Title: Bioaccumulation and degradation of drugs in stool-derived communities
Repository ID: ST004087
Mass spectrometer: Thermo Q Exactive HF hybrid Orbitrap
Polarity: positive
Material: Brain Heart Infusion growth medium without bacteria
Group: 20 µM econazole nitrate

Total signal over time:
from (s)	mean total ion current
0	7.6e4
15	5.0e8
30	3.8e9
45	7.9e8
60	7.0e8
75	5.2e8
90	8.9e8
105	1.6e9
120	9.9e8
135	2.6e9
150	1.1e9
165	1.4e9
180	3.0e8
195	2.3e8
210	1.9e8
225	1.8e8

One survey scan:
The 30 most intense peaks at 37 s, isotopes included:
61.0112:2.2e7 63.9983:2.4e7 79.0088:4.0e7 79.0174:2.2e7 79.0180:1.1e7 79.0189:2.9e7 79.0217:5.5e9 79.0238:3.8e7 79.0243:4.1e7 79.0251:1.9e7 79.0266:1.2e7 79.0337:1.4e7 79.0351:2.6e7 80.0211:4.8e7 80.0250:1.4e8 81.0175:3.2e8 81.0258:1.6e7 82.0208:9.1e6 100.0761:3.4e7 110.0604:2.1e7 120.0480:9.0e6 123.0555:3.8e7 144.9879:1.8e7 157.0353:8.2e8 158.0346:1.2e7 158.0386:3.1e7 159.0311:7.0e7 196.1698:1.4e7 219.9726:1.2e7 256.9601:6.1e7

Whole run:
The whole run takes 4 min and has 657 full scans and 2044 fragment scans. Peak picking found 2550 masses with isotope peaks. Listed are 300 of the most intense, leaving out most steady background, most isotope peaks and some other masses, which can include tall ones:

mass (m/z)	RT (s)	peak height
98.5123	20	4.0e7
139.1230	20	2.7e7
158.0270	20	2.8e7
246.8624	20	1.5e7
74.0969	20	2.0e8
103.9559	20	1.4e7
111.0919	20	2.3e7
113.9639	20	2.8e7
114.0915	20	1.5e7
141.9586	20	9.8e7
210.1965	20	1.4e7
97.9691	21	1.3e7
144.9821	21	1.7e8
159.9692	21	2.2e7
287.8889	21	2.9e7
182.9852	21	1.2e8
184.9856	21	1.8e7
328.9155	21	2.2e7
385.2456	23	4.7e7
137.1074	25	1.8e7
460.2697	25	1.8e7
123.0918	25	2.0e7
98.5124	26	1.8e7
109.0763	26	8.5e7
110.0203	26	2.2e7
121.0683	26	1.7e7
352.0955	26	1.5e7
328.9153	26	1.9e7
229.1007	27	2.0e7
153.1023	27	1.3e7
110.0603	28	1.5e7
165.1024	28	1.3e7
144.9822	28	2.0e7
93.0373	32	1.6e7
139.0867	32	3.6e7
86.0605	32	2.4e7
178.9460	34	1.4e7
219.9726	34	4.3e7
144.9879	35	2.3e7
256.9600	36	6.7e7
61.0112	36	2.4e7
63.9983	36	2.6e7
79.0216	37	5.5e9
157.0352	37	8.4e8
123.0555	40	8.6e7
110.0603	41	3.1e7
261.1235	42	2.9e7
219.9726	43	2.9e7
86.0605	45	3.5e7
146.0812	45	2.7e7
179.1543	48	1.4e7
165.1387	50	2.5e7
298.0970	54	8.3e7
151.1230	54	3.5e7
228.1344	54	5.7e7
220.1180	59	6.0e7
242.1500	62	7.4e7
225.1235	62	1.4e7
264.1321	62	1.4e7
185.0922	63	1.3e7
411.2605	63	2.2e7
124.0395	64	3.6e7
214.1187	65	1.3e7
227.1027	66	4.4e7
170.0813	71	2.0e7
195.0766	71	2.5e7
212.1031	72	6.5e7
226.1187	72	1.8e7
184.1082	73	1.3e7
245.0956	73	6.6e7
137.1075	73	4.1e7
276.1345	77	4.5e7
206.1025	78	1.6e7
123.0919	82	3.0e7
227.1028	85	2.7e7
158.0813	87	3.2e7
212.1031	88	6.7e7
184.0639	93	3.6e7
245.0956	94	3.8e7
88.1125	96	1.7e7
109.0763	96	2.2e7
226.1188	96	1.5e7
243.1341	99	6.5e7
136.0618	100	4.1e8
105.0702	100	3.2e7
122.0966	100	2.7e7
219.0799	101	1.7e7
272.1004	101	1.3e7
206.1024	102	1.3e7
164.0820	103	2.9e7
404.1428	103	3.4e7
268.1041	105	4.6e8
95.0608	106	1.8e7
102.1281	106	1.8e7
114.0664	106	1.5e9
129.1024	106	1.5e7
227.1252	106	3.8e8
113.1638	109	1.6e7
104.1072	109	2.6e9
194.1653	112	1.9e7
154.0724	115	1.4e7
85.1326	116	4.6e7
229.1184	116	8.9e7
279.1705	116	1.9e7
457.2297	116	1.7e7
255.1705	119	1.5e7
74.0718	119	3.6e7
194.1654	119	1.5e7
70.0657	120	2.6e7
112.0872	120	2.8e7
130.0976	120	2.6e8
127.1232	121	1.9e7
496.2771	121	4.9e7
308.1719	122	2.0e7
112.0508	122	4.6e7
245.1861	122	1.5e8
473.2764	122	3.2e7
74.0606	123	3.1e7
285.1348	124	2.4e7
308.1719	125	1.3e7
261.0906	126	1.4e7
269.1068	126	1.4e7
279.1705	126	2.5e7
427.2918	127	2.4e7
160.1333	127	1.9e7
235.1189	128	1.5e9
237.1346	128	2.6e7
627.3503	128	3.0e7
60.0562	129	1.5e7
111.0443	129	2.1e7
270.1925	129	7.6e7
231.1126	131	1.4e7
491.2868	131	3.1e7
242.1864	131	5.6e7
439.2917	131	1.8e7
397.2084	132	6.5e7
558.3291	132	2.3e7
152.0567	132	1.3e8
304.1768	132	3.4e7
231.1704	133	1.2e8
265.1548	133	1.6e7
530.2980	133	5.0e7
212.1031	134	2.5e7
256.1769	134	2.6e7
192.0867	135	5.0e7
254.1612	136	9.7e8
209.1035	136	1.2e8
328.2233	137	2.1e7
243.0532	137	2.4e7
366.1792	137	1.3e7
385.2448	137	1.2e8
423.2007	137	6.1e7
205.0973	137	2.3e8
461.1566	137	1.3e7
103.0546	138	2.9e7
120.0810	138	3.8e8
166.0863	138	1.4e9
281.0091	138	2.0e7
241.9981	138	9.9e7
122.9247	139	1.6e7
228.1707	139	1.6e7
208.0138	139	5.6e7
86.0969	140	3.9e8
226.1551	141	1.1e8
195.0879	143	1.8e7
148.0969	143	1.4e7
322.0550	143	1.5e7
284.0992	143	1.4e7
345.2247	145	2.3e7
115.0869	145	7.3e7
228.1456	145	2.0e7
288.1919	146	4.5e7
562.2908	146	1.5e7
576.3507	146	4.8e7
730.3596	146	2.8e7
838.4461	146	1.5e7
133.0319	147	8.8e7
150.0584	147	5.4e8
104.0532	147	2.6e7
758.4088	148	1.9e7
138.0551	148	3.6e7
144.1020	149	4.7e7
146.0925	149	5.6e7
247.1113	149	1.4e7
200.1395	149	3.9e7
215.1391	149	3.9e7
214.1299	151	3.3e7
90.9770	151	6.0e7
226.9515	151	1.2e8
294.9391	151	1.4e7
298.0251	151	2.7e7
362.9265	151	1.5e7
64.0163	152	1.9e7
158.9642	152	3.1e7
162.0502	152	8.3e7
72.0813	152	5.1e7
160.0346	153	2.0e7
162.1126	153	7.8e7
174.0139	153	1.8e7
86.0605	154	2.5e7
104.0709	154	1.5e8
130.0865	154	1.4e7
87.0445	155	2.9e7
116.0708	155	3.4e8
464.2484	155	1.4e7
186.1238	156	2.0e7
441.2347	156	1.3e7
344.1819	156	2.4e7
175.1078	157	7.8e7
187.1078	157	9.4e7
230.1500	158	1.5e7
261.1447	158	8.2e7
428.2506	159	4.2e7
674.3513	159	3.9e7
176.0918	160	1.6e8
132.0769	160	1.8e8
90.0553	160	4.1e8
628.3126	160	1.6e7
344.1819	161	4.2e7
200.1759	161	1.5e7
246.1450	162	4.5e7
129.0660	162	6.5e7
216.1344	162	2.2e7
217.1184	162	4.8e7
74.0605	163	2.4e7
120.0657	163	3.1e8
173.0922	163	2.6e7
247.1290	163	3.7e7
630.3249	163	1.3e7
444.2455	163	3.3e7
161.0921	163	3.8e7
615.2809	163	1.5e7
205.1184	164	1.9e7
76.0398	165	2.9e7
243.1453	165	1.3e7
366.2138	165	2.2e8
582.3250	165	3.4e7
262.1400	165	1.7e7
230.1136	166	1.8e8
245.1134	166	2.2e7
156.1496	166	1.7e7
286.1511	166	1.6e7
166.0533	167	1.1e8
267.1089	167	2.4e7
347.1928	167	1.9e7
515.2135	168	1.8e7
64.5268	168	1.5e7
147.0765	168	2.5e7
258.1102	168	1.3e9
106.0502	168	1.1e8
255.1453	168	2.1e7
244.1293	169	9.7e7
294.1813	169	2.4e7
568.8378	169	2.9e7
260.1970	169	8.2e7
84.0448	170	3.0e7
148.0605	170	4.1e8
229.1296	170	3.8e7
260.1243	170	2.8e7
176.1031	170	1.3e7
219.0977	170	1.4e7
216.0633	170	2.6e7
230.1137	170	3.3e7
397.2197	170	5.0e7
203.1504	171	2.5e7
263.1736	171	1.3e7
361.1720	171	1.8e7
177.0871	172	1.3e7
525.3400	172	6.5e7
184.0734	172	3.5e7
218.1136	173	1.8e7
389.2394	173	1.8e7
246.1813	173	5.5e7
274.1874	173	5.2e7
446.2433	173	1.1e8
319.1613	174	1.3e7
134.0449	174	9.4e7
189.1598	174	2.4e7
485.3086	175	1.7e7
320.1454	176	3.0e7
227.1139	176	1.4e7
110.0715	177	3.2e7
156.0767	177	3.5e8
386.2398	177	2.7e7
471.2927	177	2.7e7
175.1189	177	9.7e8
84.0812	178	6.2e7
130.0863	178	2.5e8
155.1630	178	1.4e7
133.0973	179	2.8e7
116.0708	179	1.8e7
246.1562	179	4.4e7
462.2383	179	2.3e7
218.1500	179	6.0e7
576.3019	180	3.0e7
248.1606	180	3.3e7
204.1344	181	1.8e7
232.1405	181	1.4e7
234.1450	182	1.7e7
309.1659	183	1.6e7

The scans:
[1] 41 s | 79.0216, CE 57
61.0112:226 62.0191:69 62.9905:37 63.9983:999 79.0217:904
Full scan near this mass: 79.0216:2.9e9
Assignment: Best structure, with high confidence: Dimethyl sulfoxide, C[S+](C)[O-] (C2H6OS, [M+H]+). Estimated probability 0.90.
Fragment ions: m/z 61.0112 C2H5S+ | m/z 79.0217 C2H7OS+ (precursor)
Candidates for C2H6OS [M+H]+, with the chance of each: Dimethyl sulfoxide, C[S+](C)[O-] 90% | not listed 10%

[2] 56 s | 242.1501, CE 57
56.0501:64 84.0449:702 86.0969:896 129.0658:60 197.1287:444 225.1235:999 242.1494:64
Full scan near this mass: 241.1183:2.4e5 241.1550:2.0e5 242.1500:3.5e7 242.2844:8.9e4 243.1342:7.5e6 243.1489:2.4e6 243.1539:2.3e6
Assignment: [M+H]+ of C11H19N3O3; a weak lead is CC(C)CC1NC(=O)C(CCC(N)=O)NC1=O or something close to it. Estimated probability 0.64.
Fragment ions: m/z 56.0501 C3H6N+ | m/z 84.0449 C4H6NO+ | m/z 86.0969 C5H12N+ | m/z 129.0658 C5H9N2O2+ | m/z 197.1287 C10H17N2O2+ | m/z 225.1235 C11H17N2O3+ | m/z 242.1494 C11H20N3O3+ (precursor)

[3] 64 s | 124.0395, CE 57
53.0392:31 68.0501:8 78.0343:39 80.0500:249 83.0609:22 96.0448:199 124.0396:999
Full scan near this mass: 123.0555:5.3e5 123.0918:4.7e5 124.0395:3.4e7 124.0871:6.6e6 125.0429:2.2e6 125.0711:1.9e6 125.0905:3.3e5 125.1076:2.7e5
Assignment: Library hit: nicotinic acid; C6H5NO2; [M+H]+; c1ncccc1C(=O)O. Could also be Isonicotinic acid (O=C(O)c1ccncc1).
Fragment ions: m/z 53.0392 C4H5+ | m/z 68.0501 C4H6N+ | m/z 78.0343 C5H4N+ | m/z 80.0500 C5H6N+ | m/z 96.0448 C5H6NO+ | m/z 124.0396 C6H6NO2+ (precursor)

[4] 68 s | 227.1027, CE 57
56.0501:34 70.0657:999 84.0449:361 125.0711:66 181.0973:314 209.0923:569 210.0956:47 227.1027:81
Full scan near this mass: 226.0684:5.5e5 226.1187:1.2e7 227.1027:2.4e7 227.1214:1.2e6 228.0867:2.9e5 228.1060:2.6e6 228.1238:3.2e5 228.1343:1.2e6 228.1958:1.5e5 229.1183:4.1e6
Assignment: [M+H]+ of C10H14N2O4; a weak lead is Cyclo(Pro-Glu), O=C(O)CCC1NC(=O)C2CCCN2C1=O or something close to it. Estimated probability 0.64. Class: Carboxylic acids and derivatives.
Fragment ions: m/z 70.0657 C4H8N+ | m/z 84.0449 C4H6NO+ | m/z 125.0711 C6H9N2O+ | m/z 181.0973 C9H13N2O2+ | m/z 209.0923 C10H13N2O3+ | m/z 227.1027 C10H15N2O4+ (precursor)

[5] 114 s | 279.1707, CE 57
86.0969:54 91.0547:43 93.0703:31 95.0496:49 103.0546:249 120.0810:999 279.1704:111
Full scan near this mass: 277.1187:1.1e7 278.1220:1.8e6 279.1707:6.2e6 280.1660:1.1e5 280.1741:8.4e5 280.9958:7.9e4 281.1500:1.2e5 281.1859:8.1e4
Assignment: [M+H]+ of C15H22N2O3; a weak lead is 2-[[(2S)-2-amino-3-phenylpropanoyl]amino]hexanoic acid, CCCCC(NC(=O)C(N)Cc1ccccc1)C(=O)O or something close to it. Estimated probability 0.52. Class: Carboxylic acids and derivatives.
Fragment ions: m/z 86.0969 C5H12N+ | m/z 91.0547 C7H7+ | m/z 95.0496 C6H7O+ | m/z 103.0546 C8H7+ | m/z 120.0810 C8H10N+ | m/z 279.1704 C15H23N2O3+ (precursor)

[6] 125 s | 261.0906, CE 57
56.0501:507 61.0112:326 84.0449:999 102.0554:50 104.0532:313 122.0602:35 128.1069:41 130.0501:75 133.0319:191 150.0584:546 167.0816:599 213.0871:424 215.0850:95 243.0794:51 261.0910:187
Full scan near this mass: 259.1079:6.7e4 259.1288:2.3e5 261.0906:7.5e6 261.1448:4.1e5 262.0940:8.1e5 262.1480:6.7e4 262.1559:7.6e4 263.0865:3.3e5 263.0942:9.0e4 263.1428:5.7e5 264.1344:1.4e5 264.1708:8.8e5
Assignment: Level 3: C10H16N2O4S | [M+H]+ | PyroGlu-Met or isomer | C1(C(=O)NC(CCSC)C(=O)O)CCC(=O)N1.
Fragment ions: m/z 84.0449 C4H6NO+ | m/z 102.0554 C4H8NO2+ | m/z 104.0532 C4H10NS+ | m/z 122.0602 C7H8NO+ | m/z 130.0501 C5H8NO3+ | m/z 133.0319 C5H9O2S+ | m/z 150.0584 C5H12NO2S+ | m/z 167.0816 C8H11N2O2+ | m/z 213.0871 C9H13N2O4+ | m/z 215.0850 C9H15N2O2S+ | m/z 261.0910 C10H17N2O4S+ (precursor)

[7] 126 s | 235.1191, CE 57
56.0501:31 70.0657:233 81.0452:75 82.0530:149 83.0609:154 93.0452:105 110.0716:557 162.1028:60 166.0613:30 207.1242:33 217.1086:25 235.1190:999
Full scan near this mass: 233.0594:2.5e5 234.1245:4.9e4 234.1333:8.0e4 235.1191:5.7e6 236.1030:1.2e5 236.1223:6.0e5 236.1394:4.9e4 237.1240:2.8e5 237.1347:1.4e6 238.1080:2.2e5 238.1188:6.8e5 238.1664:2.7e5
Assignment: Cyclo(his-pro), C11H14N4O2, [M+H]+, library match (level 2). SMILES O=C1NC(Cc2cnc[nH]2)C(=O)N2CCCC12.
Fragment ions: m/z 56.0501 C3H6N+ | m/z 70.0657 C4H8N+ pyrrolinium (proline/pyrrolidine immonium) | m/z 81.0452 C4H5N2+ from *Cc1cnc[nH]1 | m/z 83.0609 C4H7N2+ from *Cc1cnc[nH]1 | m/z 93.0452 C5H5N2+ | m/z 110.0716 C5H8N3+ histidine immonium | m/z 162.1028 C9H12N3+ | m/z 166.0613 C7H8N3O2+ | m/z 207.1242 C10H15N4O+ | m/z 217.1086 C11H13N4O+ | m/z 235.1190 C11H15N4O2+ (precursor)

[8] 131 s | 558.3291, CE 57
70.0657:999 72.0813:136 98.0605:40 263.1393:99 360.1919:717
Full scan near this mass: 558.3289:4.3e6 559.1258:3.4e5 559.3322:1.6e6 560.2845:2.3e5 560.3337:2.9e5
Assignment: Likely CC(C)C(N)C(=O)NC(C(=O)N1CCCC1C(=O)N1CCCC1C(=O)NC(Cc1ccccc1)C(=O)O)C(C)C or a close isomer (C29H43N5O6, [M+H]+). Estimated probability 0.78.
Fragment ions: m/z 70.0657 C4H8N+ | m/z 72.0813 C4H10N+ | m/z 98.0605 C5H8NO+ | m/z 263.1393 C14H19N2O3+ | m/z 360.1919 C19H26N3O4+

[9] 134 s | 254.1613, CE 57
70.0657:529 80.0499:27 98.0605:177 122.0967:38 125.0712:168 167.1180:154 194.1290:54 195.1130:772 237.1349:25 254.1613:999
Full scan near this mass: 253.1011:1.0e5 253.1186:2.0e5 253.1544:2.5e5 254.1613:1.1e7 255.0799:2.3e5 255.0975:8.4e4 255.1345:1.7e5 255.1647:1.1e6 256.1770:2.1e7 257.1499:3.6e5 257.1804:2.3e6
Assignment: [M+H]+ of C11H19N5O2; a weak lead is Verpacamide A, NC(N)=NCCCC1NC(=O)C2CCCN2C1=O or something close to it. Estimated probability 0.65.
Fragment ions: m/z 70.0657 C4H8N+ | m/z 98.0605 C5H8NO+ | m/z 122.0967 C8H12N+ | m/z 125.0712 C6H9N2O+ | m/z 167.1180 C9H15N2O+ | m/z 194.1290 C10H16N3O+ | m/z 195.1130 C10H15N2O2+ | m/z 254.1613 C11H20N5O2+ (precursor)

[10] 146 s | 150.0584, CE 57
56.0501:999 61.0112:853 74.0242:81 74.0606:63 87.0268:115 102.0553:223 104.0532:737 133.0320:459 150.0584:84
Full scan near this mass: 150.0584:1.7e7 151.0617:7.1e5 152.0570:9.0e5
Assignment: Methionine, C5H11NO2S, [M+H]+, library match (level 2). SMILES CSCCC(N)C(=O)O.
Fragment ions: m/z 56.0501 C3H6N+ | m/z 61.0112 C2H5S+ | m/z 74.0242 C2H4NO2+ | m/z 74.0606 C3H8NO+ | m/z 87.0268 C4H7S+ | m/z 102.0553 C4H8NO2+ | m/z 104.0532 C4H10NS+ | m/z 133.0320 C5H9O2S+ | m/z 150.0584 C5H12NO2S+ (precursor)

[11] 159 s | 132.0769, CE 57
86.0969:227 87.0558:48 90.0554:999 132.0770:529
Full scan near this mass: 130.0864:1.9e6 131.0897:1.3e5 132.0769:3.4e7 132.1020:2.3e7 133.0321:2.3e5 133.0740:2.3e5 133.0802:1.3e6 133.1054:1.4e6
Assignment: Likely Creatine, CN(CC(=O)O)C(=N)N (C4H9N3O2, [M+H]+). Estimated probability 0.89.
Fragment ions: m/z 87.0558 C3H7N2O+ | m/z 90.0554 C3H8NO2+ | m/z 132.0770 C4H10N3O2+ (precursor)
Candidates for C4H9N3O2 [M+H]+, with the chance of each: Creatine, CN(CC(=O)O)C(=N)N 89% | not listed 11%

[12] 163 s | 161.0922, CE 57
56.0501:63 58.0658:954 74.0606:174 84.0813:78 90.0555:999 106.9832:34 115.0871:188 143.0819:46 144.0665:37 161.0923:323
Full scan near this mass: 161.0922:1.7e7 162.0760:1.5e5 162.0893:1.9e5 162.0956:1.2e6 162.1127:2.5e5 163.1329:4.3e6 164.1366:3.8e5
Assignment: Likely alanyl-L-alanine, CC(N)C(=O)NC(C)C(=O)O or a close isomer (C6H12N2O3, [M+H]+). Estimated probability 0.71.
Fragment ions: m/z 56.0501 C3H6N+ | m/z 58.0658 C3H8N+ | m/z 74.0606 C3H8NO+ | m/z 84.0813 C5H10N+ | m/z 90.0555 C3H8NO2+ | m/z 115.0871 C5H11N2O+ | m/z 143.0819 C6H11N2O2+ | m/z 161.0923 C6H13N2O3+ (precursor)

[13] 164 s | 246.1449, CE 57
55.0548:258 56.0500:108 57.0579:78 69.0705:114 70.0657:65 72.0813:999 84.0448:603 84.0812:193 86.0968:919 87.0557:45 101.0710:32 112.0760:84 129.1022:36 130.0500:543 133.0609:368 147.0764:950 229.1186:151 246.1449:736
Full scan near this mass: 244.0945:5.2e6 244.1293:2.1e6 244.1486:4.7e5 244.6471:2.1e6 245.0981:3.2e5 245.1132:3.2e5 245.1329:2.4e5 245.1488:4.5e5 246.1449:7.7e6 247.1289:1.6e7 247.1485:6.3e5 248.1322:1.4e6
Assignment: [M+H]+ of C10H19N3O4; a weak lead is H-Val-Gln-OH, CC(C)C(N)C(=O)NC(CCC(N)=O)C(=O)O or something close to it. Estimated probability 0.60. Class: Carboxylic acids and derivatives.
Fragment ions: m/z 55.0548 C4H7+ | m/z 56.0500 C3H6N+ | m/z 69.0705 C5H9+ | m/z 70.0657 C4H8N+ | m/z 72.0813 C4H10N+ | m/z 84.0448 C4H6NO+ | m/z 84.0812 C5H10N+ | m/z 86.0968 C5H12N+ | m/z 87.0557 C3H7N2O+ | m/z 112.0760 C6H10NO+ | m/z 130.0500 C5H8NO3+ | m/z 133.0609 C4H9N2O3+ | m/z 147.0764 C5H11N2O3+ | m/z 229.1186 C10H17N2O4+ | m/z 246.1449 C10H20N3O4+ (precursor)

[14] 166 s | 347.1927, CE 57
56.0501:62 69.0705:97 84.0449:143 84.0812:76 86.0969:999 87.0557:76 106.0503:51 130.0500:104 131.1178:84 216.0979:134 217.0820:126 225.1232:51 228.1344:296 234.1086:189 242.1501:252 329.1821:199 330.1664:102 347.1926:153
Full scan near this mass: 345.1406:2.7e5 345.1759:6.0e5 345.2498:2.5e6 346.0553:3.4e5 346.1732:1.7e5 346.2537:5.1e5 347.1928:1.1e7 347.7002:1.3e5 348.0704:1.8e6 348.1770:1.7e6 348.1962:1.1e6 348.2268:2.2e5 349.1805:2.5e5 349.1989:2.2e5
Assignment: [M+H]+ of C14H26N4O6; a weak lead is Ile-Asn-Thr, CCC(C)C(N)C(=O)NC(CC(N)=O)C(=O)NC(C(=O)O)C(C)O or something close to it. Estimated probability 0.52.
Fragment ions: m/z 56.0501 C3H6N+ | m/z 69.0705 C5H9+ | m/z 84.0449 C4H6NO+ | m/z 84.0812 C5H10N+ | m/z 86.0969 C5H12N+ | m/z 87.0557 C3H7N2O+ | m/z 106.0503 C3H8NO3+ | m/z 130.0500 C5H8NO3+ | m/z 131.1178 C6H15N2O+ | m/z 216.0979 C8H14N3O4+ | m/z 217.0820 C8H13N2O5+ | m/z 225.1232 C11H17N2O3+ | m/z 228.1344 C10H18N3O3+ | m/z 234.1086 C8H16N3O5+ | m/z 242.1501 C11H20N3O3+ | m/z 329.1821 C14H25N4O5+ | m/z 330.1664 C14H24N3O6+ | m/z 347.1926 C14H27N4O6+ (precursor)
Candidates for C14H26N4O6 [M+H]+, with the chance of each: Ile-Asn-Thr, CCC(C)C(N)C(=O)NC(CC(N)=O)C(=O)NC(C(=O)O)C(C)O 42% | Leu-Asn-Thr, CC(C)CC(N)C(=O)NC(CC(N)=O)C(=O)NC(C(=O)O)C(C)O 7% | not listed 51%

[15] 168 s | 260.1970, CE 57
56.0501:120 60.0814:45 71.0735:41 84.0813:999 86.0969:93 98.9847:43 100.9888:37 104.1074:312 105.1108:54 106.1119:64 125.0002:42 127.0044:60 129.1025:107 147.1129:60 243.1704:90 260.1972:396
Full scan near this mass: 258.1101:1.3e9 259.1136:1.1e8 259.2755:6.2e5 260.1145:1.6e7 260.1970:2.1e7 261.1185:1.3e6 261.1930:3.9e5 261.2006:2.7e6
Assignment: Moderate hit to H-Lys-Leu-OH, CC(C)CC(NC(=O)C(N)CCCCN)C(=O)O; C12H25N3O3 as [M+H]+. The formula is firmer than the structure.
Fragment ions: m/z 56.0501 C3H6N+ | m/z 84.0813 C5H10N+ | m/z 86.0969 C5H12N+ | m/z 129.1025 C6H13N2O+ | m/z 147.1129 C6H15N2O2+ | m/z 243.1704 C12H23N2O3+ | m/z 260.1972 C12H26N3O3+ (precursor)

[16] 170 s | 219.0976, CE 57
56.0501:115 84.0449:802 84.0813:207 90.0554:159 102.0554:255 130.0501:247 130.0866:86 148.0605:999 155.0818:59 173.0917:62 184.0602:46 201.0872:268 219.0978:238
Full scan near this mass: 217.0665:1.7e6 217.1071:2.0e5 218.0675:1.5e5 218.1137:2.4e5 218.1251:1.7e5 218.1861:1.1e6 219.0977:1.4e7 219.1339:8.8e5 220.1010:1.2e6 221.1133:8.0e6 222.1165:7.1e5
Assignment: Likely Alanine glutamate, CC(N)C(=O)NC(CCC(=O)O)C(=O)O or a close isomer (C8H14N2O5, [M+H]+). Estimated probability 0.81.
Fragment ions: m/z 56.0501 C3H6N+ | m/z 84.0449 C4H6NO+ | m/z 84.0813 C5H10N+ | m/z 90.0554 C3H8NO2+ | m/z 102.0554 C4H8NO2+ | m/z 130.0501 C5H8NO3+ | m/z 130.0866 C6H12NO2+ | m/z 148.0605 C5H10NO4+ | m/z 155.0818 C7H11N2O2+ | m/z 173.0917 C7H13N2O3+ | m/z 184.0602 C8H10NO4+ | m/z 201.0872 C8H13N2O4+ | m/z 219.0978 C8H15N2O5+ (precursor)

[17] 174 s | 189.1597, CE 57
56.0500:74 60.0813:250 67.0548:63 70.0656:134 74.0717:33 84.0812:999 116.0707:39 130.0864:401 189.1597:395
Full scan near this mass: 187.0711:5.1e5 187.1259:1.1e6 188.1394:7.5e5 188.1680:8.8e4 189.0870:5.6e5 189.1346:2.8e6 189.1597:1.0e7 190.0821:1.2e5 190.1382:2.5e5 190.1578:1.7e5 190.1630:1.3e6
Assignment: [M+H]+ of Nepsilon,nepsilon,nepsilon-trimethyllysine (C9H20N2O2); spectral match. C[N+](C)(C)CCCCC(N)C(=O)[O-].
Fragment ions: m/z 56.0500 C3H6N+ | m/z 60.0813 C3H10N+ protonated trimethylamine | m/z 67.0548 C5H7+ | m/z 84.0812 C5H10N+ | m/z 130.0864 C6H12NO2+ | m/z 189.1597 C9H21N2O2+ (precursor)

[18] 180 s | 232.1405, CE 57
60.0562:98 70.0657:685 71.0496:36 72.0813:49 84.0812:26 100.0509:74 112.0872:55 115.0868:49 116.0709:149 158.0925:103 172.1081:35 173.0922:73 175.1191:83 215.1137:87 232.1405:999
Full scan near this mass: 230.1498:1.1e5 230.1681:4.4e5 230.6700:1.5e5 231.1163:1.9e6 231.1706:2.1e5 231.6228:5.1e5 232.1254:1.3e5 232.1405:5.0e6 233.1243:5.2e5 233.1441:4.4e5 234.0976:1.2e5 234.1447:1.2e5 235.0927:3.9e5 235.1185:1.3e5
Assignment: [M+H]+ of C8H17N5O3; a weak lead is Gly-Arg, N=C(N)NCCCC(NC(=O)CN)C(=O)O or something close to it. Estimated probability 0.66.
Fragment ions: m/z 70.0657 C4H8N+ | m/z 71.0496 C4H7O+ | m/z 72.0813 C4H10N+ | m/z 100.0509 C3H6N3O+ | m/z 112.0872 C5H10N3+ | m/z 115.0868 C5H11N2O+ | m/z 116.0709 C5H10NO2+ | m/z 158.0925 C6H12N3O2+ | m/z 172.1081 C7H14N3O2+ | m/z 173.0922 C7H13N2O3+ | m/z 175.1191 C6H15N4O2+ | m/z 215.1137 C8H15N4O3+ | m/z 232.1405 C8H18N5O3+ (precursor)

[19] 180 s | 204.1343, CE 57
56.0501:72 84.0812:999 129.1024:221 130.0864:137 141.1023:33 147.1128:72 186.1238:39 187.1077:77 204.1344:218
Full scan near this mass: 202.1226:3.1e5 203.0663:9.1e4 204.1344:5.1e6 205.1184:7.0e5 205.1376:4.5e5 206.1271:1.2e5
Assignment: [M+H]+ of C8H17N3O3; a weak lead is GK dipeptide, NCCCCC(NC(=O)CN)C(=O)O or something close to it. Estimated probability 0.52. Class: Carboxylic acids and derivatives.
Fragment ions: m/z 56.0501 C3H6N+ | m/z 84.0812 C5H10N+ | m/z 129.1024 C6H13N2O+ | m/z 130.0864 C6H12NO2+ | m/z 147.1128 C6H15N2O2+ | m/z 187.1077 C8H15N2O3+ | m/z 204.1344 C8H18N3O3+ (precursor)

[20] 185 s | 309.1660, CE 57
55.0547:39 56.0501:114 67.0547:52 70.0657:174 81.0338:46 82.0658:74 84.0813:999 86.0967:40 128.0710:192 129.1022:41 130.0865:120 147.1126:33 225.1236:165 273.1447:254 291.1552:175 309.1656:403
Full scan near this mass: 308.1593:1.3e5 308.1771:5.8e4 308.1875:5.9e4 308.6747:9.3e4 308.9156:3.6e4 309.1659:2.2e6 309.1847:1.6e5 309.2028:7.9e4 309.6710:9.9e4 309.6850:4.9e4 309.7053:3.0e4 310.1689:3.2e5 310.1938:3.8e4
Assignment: Tentative: fructosyl-lysine (C12H24N2O7, [M+H]+), NC(CCCCNCC(=O)C(O)C(O)C(O)CO)C(=O)O, or a close isomer.
Fragment ions: m/z 55.0547 C4H7+ | m/z 56.0501 C3H6N+ | m/z 67.0547 C5H7+ | m/z 70.0657 C4H8N+ | m/z 81.0338 C5H5O+ | m/z 82.0658 C5H8N+ | m/z 84.0813 C5H10N+ | m/z 128.0710 C6H10NO2+ | m/z 130.0865 C6H12NO2+ | m/z 147.1126 C6H15N2O2+ | m/z 225.1236 C11H17N2O3+ | m/z 273.1447 C12H21N2O5+ | m/z 291.1552 C12H23N2O6+ | m/z 309.1656 C12H25N2O7+ (precursor)

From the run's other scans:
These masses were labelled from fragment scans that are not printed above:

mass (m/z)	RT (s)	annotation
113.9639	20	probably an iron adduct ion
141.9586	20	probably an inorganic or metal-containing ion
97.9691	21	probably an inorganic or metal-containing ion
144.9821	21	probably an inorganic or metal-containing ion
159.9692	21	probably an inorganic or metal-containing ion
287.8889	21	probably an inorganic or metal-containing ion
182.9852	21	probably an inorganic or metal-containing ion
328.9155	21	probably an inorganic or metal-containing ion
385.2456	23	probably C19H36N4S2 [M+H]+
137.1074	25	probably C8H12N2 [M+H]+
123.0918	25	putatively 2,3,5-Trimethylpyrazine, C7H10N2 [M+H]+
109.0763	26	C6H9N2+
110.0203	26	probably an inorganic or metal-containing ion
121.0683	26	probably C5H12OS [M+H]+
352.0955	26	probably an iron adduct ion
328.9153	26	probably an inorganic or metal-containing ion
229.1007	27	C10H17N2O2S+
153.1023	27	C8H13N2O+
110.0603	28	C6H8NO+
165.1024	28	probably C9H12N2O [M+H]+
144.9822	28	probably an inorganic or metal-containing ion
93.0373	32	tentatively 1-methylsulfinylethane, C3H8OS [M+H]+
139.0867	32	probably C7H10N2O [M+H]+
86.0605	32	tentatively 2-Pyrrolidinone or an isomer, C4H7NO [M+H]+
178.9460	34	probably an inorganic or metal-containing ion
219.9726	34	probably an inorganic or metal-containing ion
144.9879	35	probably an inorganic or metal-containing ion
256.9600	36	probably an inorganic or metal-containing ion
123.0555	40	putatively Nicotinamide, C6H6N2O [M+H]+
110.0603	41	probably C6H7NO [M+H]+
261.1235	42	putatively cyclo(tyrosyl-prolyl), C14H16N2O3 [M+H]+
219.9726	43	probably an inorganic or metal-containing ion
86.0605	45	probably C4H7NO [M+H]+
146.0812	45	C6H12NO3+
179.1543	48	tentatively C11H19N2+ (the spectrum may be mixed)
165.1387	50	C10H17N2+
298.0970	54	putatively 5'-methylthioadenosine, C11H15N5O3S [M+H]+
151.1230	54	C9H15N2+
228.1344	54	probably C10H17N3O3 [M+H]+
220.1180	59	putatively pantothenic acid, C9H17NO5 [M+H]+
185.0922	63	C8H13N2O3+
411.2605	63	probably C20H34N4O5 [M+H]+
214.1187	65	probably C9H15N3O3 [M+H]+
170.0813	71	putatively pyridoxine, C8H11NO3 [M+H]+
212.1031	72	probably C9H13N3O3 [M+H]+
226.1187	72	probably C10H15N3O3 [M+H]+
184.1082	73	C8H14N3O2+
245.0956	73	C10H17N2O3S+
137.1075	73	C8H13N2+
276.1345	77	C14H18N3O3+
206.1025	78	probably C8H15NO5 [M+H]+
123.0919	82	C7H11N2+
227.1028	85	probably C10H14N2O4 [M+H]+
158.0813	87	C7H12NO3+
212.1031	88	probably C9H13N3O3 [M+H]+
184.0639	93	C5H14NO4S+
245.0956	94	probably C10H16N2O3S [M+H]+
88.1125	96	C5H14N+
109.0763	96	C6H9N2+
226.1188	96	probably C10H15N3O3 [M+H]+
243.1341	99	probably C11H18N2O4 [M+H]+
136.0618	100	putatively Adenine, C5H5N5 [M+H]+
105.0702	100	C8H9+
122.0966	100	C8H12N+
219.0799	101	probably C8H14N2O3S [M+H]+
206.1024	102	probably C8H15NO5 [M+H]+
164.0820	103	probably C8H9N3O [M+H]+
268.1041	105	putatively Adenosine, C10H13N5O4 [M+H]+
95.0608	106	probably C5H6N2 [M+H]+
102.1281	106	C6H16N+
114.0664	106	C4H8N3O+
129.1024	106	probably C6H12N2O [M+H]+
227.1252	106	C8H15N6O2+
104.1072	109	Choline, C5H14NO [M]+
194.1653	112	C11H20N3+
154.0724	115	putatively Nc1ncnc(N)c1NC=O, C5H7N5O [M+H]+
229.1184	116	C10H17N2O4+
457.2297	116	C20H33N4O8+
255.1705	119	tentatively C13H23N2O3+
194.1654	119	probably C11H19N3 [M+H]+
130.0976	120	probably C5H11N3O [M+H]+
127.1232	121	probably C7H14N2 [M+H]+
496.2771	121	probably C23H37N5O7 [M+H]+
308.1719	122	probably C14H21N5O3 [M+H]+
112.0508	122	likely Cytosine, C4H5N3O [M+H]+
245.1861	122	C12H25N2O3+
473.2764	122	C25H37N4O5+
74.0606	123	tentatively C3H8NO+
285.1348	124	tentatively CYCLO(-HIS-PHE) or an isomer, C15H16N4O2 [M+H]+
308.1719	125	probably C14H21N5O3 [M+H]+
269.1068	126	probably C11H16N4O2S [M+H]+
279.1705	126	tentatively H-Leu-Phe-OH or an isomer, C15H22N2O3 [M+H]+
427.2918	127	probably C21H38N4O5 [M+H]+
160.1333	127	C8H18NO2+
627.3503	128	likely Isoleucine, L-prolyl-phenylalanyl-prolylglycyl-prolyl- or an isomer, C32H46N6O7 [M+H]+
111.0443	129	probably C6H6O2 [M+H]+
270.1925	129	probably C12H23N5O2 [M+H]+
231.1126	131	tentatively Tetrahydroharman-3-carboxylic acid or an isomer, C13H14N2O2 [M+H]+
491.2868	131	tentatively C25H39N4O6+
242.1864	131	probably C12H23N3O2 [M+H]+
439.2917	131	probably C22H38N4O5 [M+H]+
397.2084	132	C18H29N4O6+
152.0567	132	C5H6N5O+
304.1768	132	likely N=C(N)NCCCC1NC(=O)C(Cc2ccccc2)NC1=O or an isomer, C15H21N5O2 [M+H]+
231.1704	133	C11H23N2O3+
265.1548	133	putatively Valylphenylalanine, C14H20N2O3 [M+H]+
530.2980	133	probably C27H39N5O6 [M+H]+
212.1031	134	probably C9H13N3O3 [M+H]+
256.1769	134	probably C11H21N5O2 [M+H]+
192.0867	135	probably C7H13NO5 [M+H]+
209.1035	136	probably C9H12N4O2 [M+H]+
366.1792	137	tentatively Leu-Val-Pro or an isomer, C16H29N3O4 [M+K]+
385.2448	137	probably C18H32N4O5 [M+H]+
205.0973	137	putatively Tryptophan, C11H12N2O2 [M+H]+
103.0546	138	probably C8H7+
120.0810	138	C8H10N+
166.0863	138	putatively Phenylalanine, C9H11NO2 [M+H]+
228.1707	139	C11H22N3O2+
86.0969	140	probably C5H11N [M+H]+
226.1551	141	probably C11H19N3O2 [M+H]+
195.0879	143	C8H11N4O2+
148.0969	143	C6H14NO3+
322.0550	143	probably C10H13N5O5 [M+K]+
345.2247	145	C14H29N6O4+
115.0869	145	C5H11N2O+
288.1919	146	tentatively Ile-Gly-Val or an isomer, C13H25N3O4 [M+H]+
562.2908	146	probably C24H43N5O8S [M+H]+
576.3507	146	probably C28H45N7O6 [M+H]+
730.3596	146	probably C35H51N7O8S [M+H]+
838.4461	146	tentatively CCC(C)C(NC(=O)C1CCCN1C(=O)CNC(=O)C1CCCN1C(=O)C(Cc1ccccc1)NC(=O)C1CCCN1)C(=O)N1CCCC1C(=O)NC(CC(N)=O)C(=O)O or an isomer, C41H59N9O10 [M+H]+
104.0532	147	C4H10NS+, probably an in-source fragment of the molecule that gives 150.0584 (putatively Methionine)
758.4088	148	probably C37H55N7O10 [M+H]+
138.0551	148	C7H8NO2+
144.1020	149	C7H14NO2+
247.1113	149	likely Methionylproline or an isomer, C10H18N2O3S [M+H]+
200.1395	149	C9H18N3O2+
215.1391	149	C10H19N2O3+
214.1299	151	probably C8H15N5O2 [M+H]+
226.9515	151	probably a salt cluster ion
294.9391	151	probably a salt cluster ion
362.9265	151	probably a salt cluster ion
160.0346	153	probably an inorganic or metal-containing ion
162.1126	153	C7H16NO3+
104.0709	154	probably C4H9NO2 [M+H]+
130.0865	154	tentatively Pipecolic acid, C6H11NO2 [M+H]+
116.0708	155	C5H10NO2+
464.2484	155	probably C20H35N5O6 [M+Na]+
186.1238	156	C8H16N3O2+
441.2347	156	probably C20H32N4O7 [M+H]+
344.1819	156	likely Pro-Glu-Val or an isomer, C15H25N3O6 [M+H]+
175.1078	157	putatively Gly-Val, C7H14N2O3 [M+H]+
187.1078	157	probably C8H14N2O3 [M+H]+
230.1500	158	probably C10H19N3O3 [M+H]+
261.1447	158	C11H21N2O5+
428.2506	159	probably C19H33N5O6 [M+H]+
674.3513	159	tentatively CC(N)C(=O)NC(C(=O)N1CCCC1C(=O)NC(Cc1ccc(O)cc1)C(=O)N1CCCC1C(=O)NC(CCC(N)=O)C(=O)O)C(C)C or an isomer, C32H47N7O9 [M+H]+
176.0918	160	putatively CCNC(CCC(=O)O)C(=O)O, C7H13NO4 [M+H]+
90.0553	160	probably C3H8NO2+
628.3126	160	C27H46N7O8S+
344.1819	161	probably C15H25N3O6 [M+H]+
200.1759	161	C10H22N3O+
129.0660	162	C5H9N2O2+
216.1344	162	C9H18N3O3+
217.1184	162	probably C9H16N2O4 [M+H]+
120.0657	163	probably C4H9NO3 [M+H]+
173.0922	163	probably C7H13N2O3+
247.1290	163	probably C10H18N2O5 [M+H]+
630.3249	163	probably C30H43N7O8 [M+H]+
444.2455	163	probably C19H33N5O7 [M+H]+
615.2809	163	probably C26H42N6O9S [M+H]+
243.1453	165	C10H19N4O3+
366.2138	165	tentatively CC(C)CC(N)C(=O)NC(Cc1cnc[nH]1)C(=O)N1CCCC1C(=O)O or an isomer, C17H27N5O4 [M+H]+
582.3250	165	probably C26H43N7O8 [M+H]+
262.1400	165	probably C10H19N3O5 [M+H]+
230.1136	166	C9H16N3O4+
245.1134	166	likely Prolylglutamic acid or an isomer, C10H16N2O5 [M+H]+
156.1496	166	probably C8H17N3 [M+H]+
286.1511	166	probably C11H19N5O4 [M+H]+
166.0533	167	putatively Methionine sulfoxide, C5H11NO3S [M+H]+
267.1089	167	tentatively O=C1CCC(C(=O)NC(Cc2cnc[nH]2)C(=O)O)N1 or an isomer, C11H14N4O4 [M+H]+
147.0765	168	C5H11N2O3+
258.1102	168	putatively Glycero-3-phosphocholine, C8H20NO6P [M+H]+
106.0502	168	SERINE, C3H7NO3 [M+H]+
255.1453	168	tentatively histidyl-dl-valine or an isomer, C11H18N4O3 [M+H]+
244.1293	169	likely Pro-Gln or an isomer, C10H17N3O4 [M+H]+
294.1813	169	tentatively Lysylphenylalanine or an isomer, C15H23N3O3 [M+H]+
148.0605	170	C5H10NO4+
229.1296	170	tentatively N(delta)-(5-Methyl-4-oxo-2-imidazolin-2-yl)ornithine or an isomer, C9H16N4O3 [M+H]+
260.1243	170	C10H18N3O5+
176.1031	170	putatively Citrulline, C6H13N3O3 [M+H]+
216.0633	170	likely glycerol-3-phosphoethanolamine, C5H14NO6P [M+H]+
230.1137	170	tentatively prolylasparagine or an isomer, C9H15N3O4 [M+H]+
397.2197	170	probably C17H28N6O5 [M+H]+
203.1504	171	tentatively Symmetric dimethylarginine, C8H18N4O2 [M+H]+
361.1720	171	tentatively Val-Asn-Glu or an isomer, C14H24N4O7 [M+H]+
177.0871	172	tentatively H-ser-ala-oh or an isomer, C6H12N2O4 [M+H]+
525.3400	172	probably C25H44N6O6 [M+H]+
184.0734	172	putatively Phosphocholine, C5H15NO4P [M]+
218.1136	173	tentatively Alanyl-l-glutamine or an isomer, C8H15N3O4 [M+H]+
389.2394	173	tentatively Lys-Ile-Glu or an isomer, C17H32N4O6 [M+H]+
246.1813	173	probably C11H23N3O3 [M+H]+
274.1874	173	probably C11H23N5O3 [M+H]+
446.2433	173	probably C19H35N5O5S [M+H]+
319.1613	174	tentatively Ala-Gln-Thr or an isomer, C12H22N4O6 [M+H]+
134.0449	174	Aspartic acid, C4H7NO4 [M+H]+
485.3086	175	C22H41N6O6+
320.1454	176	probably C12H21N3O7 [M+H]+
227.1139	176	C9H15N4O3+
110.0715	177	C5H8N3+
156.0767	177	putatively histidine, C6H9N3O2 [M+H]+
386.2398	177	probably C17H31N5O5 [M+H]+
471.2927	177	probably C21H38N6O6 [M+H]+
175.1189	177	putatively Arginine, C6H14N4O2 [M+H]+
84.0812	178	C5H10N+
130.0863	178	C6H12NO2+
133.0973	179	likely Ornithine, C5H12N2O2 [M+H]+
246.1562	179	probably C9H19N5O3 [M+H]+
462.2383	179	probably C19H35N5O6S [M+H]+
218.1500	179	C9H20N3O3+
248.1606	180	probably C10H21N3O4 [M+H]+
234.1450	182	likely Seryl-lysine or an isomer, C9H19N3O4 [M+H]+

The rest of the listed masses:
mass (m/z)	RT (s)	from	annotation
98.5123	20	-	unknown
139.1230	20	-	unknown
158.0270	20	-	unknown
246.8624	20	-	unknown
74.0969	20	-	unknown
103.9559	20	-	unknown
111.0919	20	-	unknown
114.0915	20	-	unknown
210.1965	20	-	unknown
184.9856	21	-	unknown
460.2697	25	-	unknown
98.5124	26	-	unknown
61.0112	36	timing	probably [M+H-H2O]+ of the molecule that gives 79.0216 (Dimethyl sulfoxide), usually a lab contaminant
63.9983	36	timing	probably an in-source fragment of the molecule that gives 79.0216 (Dimethyl sulfoxide), usually a lab contaminant
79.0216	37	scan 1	Dimethyl sulfoxide, C2H6OS [M+H]+, usually a lab contaminant
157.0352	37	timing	probably [2M+H]+ of the molecule that gives 79.0216 (Dimethyl sulfoxide), usually a lab contaminant
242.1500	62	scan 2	tentatively CC(C)CC1NC(=O)C(CCC(N)=O)NC1=O or an isomer, C11H19N3O3 [M+H]+
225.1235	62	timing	probably [M+H-NH3]+ of the molecule that gives 242.1500 (tentatively CC(C)CC1NC(=O)C(CCC(N)=O)NC1=O or an isomer)
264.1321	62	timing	probably [M+Na]+ of the molecule that gives 242.1500 (tentatively CC(C)CC1NC(=O)C(CCC(N)=O)NC1=O or an isomer)
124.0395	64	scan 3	putatively nicotinic acid or an isomer, C6H5NO2 [M+H]+
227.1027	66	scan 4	tentatively Cyclo(Pro-Glu) or an isomer, C10H14N2O4 [M+H]+
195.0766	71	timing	probably [M+H-NH3]+ of the molecule that gives 212.1031 (C9H13N3O3)
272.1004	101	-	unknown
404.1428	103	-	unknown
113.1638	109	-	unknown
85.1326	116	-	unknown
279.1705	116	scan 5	tentatively 2-[[(2S)-2-amino-3-phenylpropanoyl]amino]hexanoic acid or an isomer, C15H22N2O3 [M+H]+
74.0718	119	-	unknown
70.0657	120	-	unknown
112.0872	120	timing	probably [M+H-H2O]+ of the molecule that gives 130.0976 (C5H11N3O)
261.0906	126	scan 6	tentatively PyroGlu-Met or an isomer, C10H16N2O4S [M+H]+
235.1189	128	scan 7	putatively Cyclo(his-pro), C11H14N4O2 [M+H]+
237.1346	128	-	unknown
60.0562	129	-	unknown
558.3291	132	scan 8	likely CC(C)C(N)C(=O)NC(C(=O)N1CCCC1C(=O)N1CCCC1C(=O)NC(Cc1ccccc1)C(=O)O)C(C)C or an isomer, C29H43N5O6 [M+H]+
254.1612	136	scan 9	tentatively Verpacamide A or an isomer, C11H19N5O2 [M+H]+
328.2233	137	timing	probably [M+H]+ of the molecule that gives 366.1792 (tentatively Leu-Val-Pro or an isomer)
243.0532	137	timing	probably [M+K]+ of the molecule that gives 205.0973 (putatively Tryptophan)
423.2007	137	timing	probably [M+K]+ of the molecule that gives 385.2448 (C18H32N4O5)
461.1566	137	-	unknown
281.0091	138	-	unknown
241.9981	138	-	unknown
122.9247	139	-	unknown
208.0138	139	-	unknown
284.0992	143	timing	probably [M+H]+ of the molecule that gives 322.0550 (C10H13N5O5)
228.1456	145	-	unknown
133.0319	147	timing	probably [M+H-NH3]+ of the molecule that gives 150.0584 (putatively Methionine)
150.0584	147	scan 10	putatively Methionine, C5H11NO2S [M+H]+
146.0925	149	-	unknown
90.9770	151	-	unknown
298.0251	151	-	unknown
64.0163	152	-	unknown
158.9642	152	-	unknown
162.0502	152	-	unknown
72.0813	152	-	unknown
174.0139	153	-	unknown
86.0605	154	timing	probably [M+H-H2O]+ of the molecule that gives 104.0709 (C4H9NO2)
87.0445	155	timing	probably [M+H-NH3]+ of the molecule that gives 104.0709 (C4H9NO2)
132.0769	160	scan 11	likely Creatine, C4H9N3O2 [M+H]+
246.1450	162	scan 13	tentatively H-Val-Gln-OH or an isomer, C10H19N3O4 [M+H]+
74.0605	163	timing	probably an in-source fragment of the molecule that gives 161.0921 (likely alanyl-L-alanine or an isomer)
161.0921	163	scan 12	likely alanyl-L-alanine or an isomer, C6H12N2O3 [M+H]+
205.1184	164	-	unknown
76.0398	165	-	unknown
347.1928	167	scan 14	tentatively Ile-Asn-Thr or an isomer, C14H26N4O6 [M+H]+
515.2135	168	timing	probably [2M+H]+ of the molecule that gives 258.1102 (putatively Glycero-3-phosphocholine)
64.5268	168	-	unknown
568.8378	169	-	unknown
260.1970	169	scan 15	tentatively H-Lys-Leu-OH or an isomer, C12H25N3O3 [M+H]+
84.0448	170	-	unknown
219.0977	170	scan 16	likely Alanine glutamate or an isomer, C8H14N2O5 [M+H]+
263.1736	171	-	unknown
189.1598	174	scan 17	putatively Nepsilon,nepsilon,nepsilon-trimethyllysine, C9H20N2O2 [M+H]+
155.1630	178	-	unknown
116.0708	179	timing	probably [M+H-NH3]+ of the molecule that gives 133.0973 (likely Ornithine)
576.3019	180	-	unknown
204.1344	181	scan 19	tentatively GK dipeptide or an isomer, C8H17N3O3 [M+H]+
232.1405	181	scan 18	tentatively Gly-Arg or an isomer, C8H17N5O3 [M+H]+
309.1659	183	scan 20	tentatively fructosyl-lysine or an isomer, C12H24N2O7 [M+H]+

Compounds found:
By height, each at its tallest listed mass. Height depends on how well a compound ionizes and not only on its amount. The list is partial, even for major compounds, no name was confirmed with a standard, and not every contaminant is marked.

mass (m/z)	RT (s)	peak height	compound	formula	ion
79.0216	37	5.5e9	Dimethyl sulfoxide, usually a lab contaminant	C2H6OS	[M+H]+
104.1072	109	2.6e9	Choline	C5H14NO	[M]+
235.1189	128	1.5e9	putatively Cyclo(his-pro)	C11H14N4O2	[M+H]+
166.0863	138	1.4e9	putatively Phenylalanine	C9H11NO2	[M+H]+
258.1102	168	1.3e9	putatively Glycero-3-phosphocholine	C8H20NO6P	[M+H]+
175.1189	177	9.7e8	putatively Arginine	C6H14N4O2	[M+H]+
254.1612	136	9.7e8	tentatively Verpacamide A or an isomer	C11H19N5O2	[M+H]+
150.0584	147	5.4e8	putatively Methionine	C5H11NO2S	[M+H]+
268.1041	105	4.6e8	putatively Adenosine	C10H13N5O4	[M+H]+
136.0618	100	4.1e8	putatively Adenine	C5H5N5	[M+H]+
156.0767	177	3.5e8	putatively histidine	C6H9N3O2	[M+H]+
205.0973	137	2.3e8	putatively Tryptophan	C11H12N2O2	[M+H]+
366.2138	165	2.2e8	tentatively CC(C)CC(N)C(=O)NC(Cc1cnc[nH]1)C(=O)N1CCCC1C(=O)O or an isomer	C17H27N5O4	[M+H]+
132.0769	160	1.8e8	likely Creatine	C4H9N3O2	[M+H]+
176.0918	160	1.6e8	putatively CCNC(CCC(=O)O)C(=O)O	C7H13NO4	[M+H]+
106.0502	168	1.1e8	SERINE	C3H7NO3	[M+H]+
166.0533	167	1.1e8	putatively Methionine sulfoxide	C5H11NO3S	[M+H]+
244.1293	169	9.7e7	likely Pro-Gln or an isomer	C10H17N3O4	[M+H]+
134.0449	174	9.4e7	Aspartic acid	C4H7NO4	[M+H]+
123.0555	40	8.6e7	putatively Nicotinamide	C6H6N2O	[M+H]+
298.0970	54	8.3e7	putatively 5'-methylthioadenosine	C11H15N5O3S	[M+H]+
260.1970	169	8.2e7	tentatively H-Lys-Leu-OH or an isomer	C12H25N3O3	[M+H]+
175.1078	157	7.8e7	putatively Gly-Val	C7H14N2O3	[M+H]+
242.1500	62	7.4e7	tentatively CC(C)CC1NC(=O)C(CCC(N)=O)NC1=O or an isomer	C11H19N3O3	[M+H]+
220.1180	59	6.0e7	putatively pantothenic acid	C9H17NO5	[M+H]+
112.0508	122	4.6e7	likely Cytosine	C4H5N3O	[M+H]+
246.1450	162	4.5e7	tentatively H-Val-Gln-OH or an isomer	C10H19N3O4	[M+H]+
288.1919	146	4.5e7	tentatively Ile-Gly-Val or an isomer	C13H25N3O4	[M+H]+
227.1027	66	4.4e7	tentatively Cyclo(Pro-Glu) or an isomer	C10H14N2O4	[M+H]+
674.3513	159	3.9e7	tentatively CC(N)C(=O)NC(C(=O)N1CCCC1C(=O)NC(Cc1ccc(O)cc1)C(=O)N1CCCC1C(=O)NC(CCC(N)=O)C(=O)O)C(C)C or an isomer	C32H47N7O9	[M+H]+
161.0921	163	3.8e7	likely alanyl-L-alanine or an isomer	C6H12N2O3	[M+H]+
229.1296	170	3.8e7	tentatively N(delta)-(5-Methyl-4-oxo-2-imidazolin-2-yl)ornithine or an isomer	C9H16N4O3	[M+H]+
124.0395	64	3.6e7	putatively nicotinic acid or an isomer	C6H5NO2	[M+H]+
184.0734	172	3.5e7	putatively Phosphocholine	C5H15NO4P	[M]+
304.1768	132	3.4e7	likely N=C(N)NCCCC1NC(=O)C(Cc2ccccc2)NC1=O or an isomer	C15H21N5O2	[M+H]+
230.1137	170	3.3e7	tentatively prolylasparagine or an isomer	C9H15N3O4	[M+H]+
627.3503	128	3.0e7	likely Isoleucine, L-prolyl-phenylalanyl-prolylglycyl-prolyl- or an isomer	C32H46N6O7	[M+H]+
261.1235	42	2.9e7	putatively cyclo(tyrosyl-prolyl)	C14H16N2O3	[M+H]+
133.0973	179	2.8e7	likely Ornithine	C5H12N2O2	[M+H]+
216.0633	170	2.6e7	likely glycerol-3-phosphoethanolamine	C5H14NO6P	[M+H]+
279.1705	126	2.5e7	tentatively H-Leu-Phe-OH or an isomer	C15H22N2O3	[M+H]+
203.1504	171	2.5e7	tentatively Symmetric dimethylarginine	C8H18N4O2	[M+H]+
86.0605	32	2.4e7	tentatively 2-Pyrrolidinone or an isomer	C4H7NO	[M+H]+
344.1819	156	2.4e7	likely Pro-Glu-Val or an isomer	C15H25N3O6	[M+H]+
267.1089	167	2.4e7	tentatively O=C1CCC(C(=O)NC(Cc2cnc[nH]2)C(=O)O)N1 or an isomer	C11H14N4O4	[M+H]+
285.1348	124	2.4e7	tentatively CYCLO(-HIS-PHE) or an isomer	C15H16N4O2	[M+H]+
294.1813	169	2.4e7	tentatively Lysylphenylalanine or an isomer	C15H23N3O3	[M+H]+
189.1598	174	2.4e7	putatively Nepsilon,nepsilon,nepsilon-trimethyllysine	C9H20N2O2	[M+H]+
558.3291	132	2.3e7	likely CC(C)C(N)C(=O)NC(C(=O)N1CCCC1C(=O)N1CCCC1C(=O)NC(Cc1ccccc1)C(=O)O)C(C)C or an isomer	C29H43N5O6	[M+H]+
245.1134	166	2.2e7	likely Prolylglutamic acid or an isomer	C10H16N2O5	[M+H]+
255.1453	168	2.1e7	tentatively histidyl-dl-valine or an isomer	C11H18N4O3	[M+H]+
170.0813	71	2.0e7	putatively pyridoxine	C8H11NO3	[M+H]+
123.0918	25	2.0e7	putatively 2,3,5-Trimethylpyrazine	C7H10N2	[M+H]+
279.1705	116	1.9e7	tentatively 2-[[(2S)-2-amino-3-phenylpropanoyl]amino]hexanoic acid or an isomer	C15H22N2O3	[M+H]+
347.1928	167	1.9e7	tentatively Ile-Asn-Thr or an isomer	C14H26N4O6	[M+H]+
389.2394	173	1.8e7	tentatively Lys-Ile-Glu or an isomer	C17H32N4O6	[M+H]+
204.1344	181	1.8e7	tentatively GK dipeptide or an isomer	C8H17N3O3	[M+H]+
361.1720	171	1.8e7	tentatively Val-Asn-Glu or an isomer	C14H24N4O7	[M+H]+
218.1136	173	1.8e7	tentatively Alanyl-l-glutamine or an isomer	C8H15N3O4	[M+H]+
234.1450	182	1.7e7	likely Seryl-lysine or an isomer	C9H19N3O4	[M+H]+
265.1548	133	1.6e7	putatively Valylphenylalanine	C14H20N2O3	[M+H]+
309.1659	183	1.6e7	tentatively fructosyl-lysine or an isomer	C12H24N2O7	[M+H]+
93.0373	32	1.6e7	tentatively 1-methylsulfinylethane	C3H8OS	[M+H]+
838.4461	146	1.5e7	tentatively CCC(C)C(NC(=O)C1CCCN1C(=O)CNC(=O)C1CCCN1C(=O)C(Cc1ccccc1)NC(=O)C1CCCN1)C(=O)N1CCCC1C(=O)NC(CC(N)=O)C(=O)O or an isomer	C41H59N9O10	[M+H]+
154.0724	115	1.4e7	putatively Nc1ncnc(N)c1NC=O	C5H7N5O	[M+H]+
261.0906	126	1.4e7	tentatively PyroGlu-Met or an isomer	C10H16N2O4S	[M+H]+
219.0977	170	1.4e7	likely Alanine glutamate or an isomer	C8H14N2O5	[M+H]+
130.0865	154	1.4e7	tentatively Pipecolic acid	C6H11NO2	[M+H]+
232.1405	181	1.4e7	tentatively Gly-Arg or an isomer	C8H17N5O3	[M+H]+
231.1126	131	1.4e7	tentatively Tetrahydroharman-3-carboxylic acid or an isomer	C13H14N2O2	[M+H]+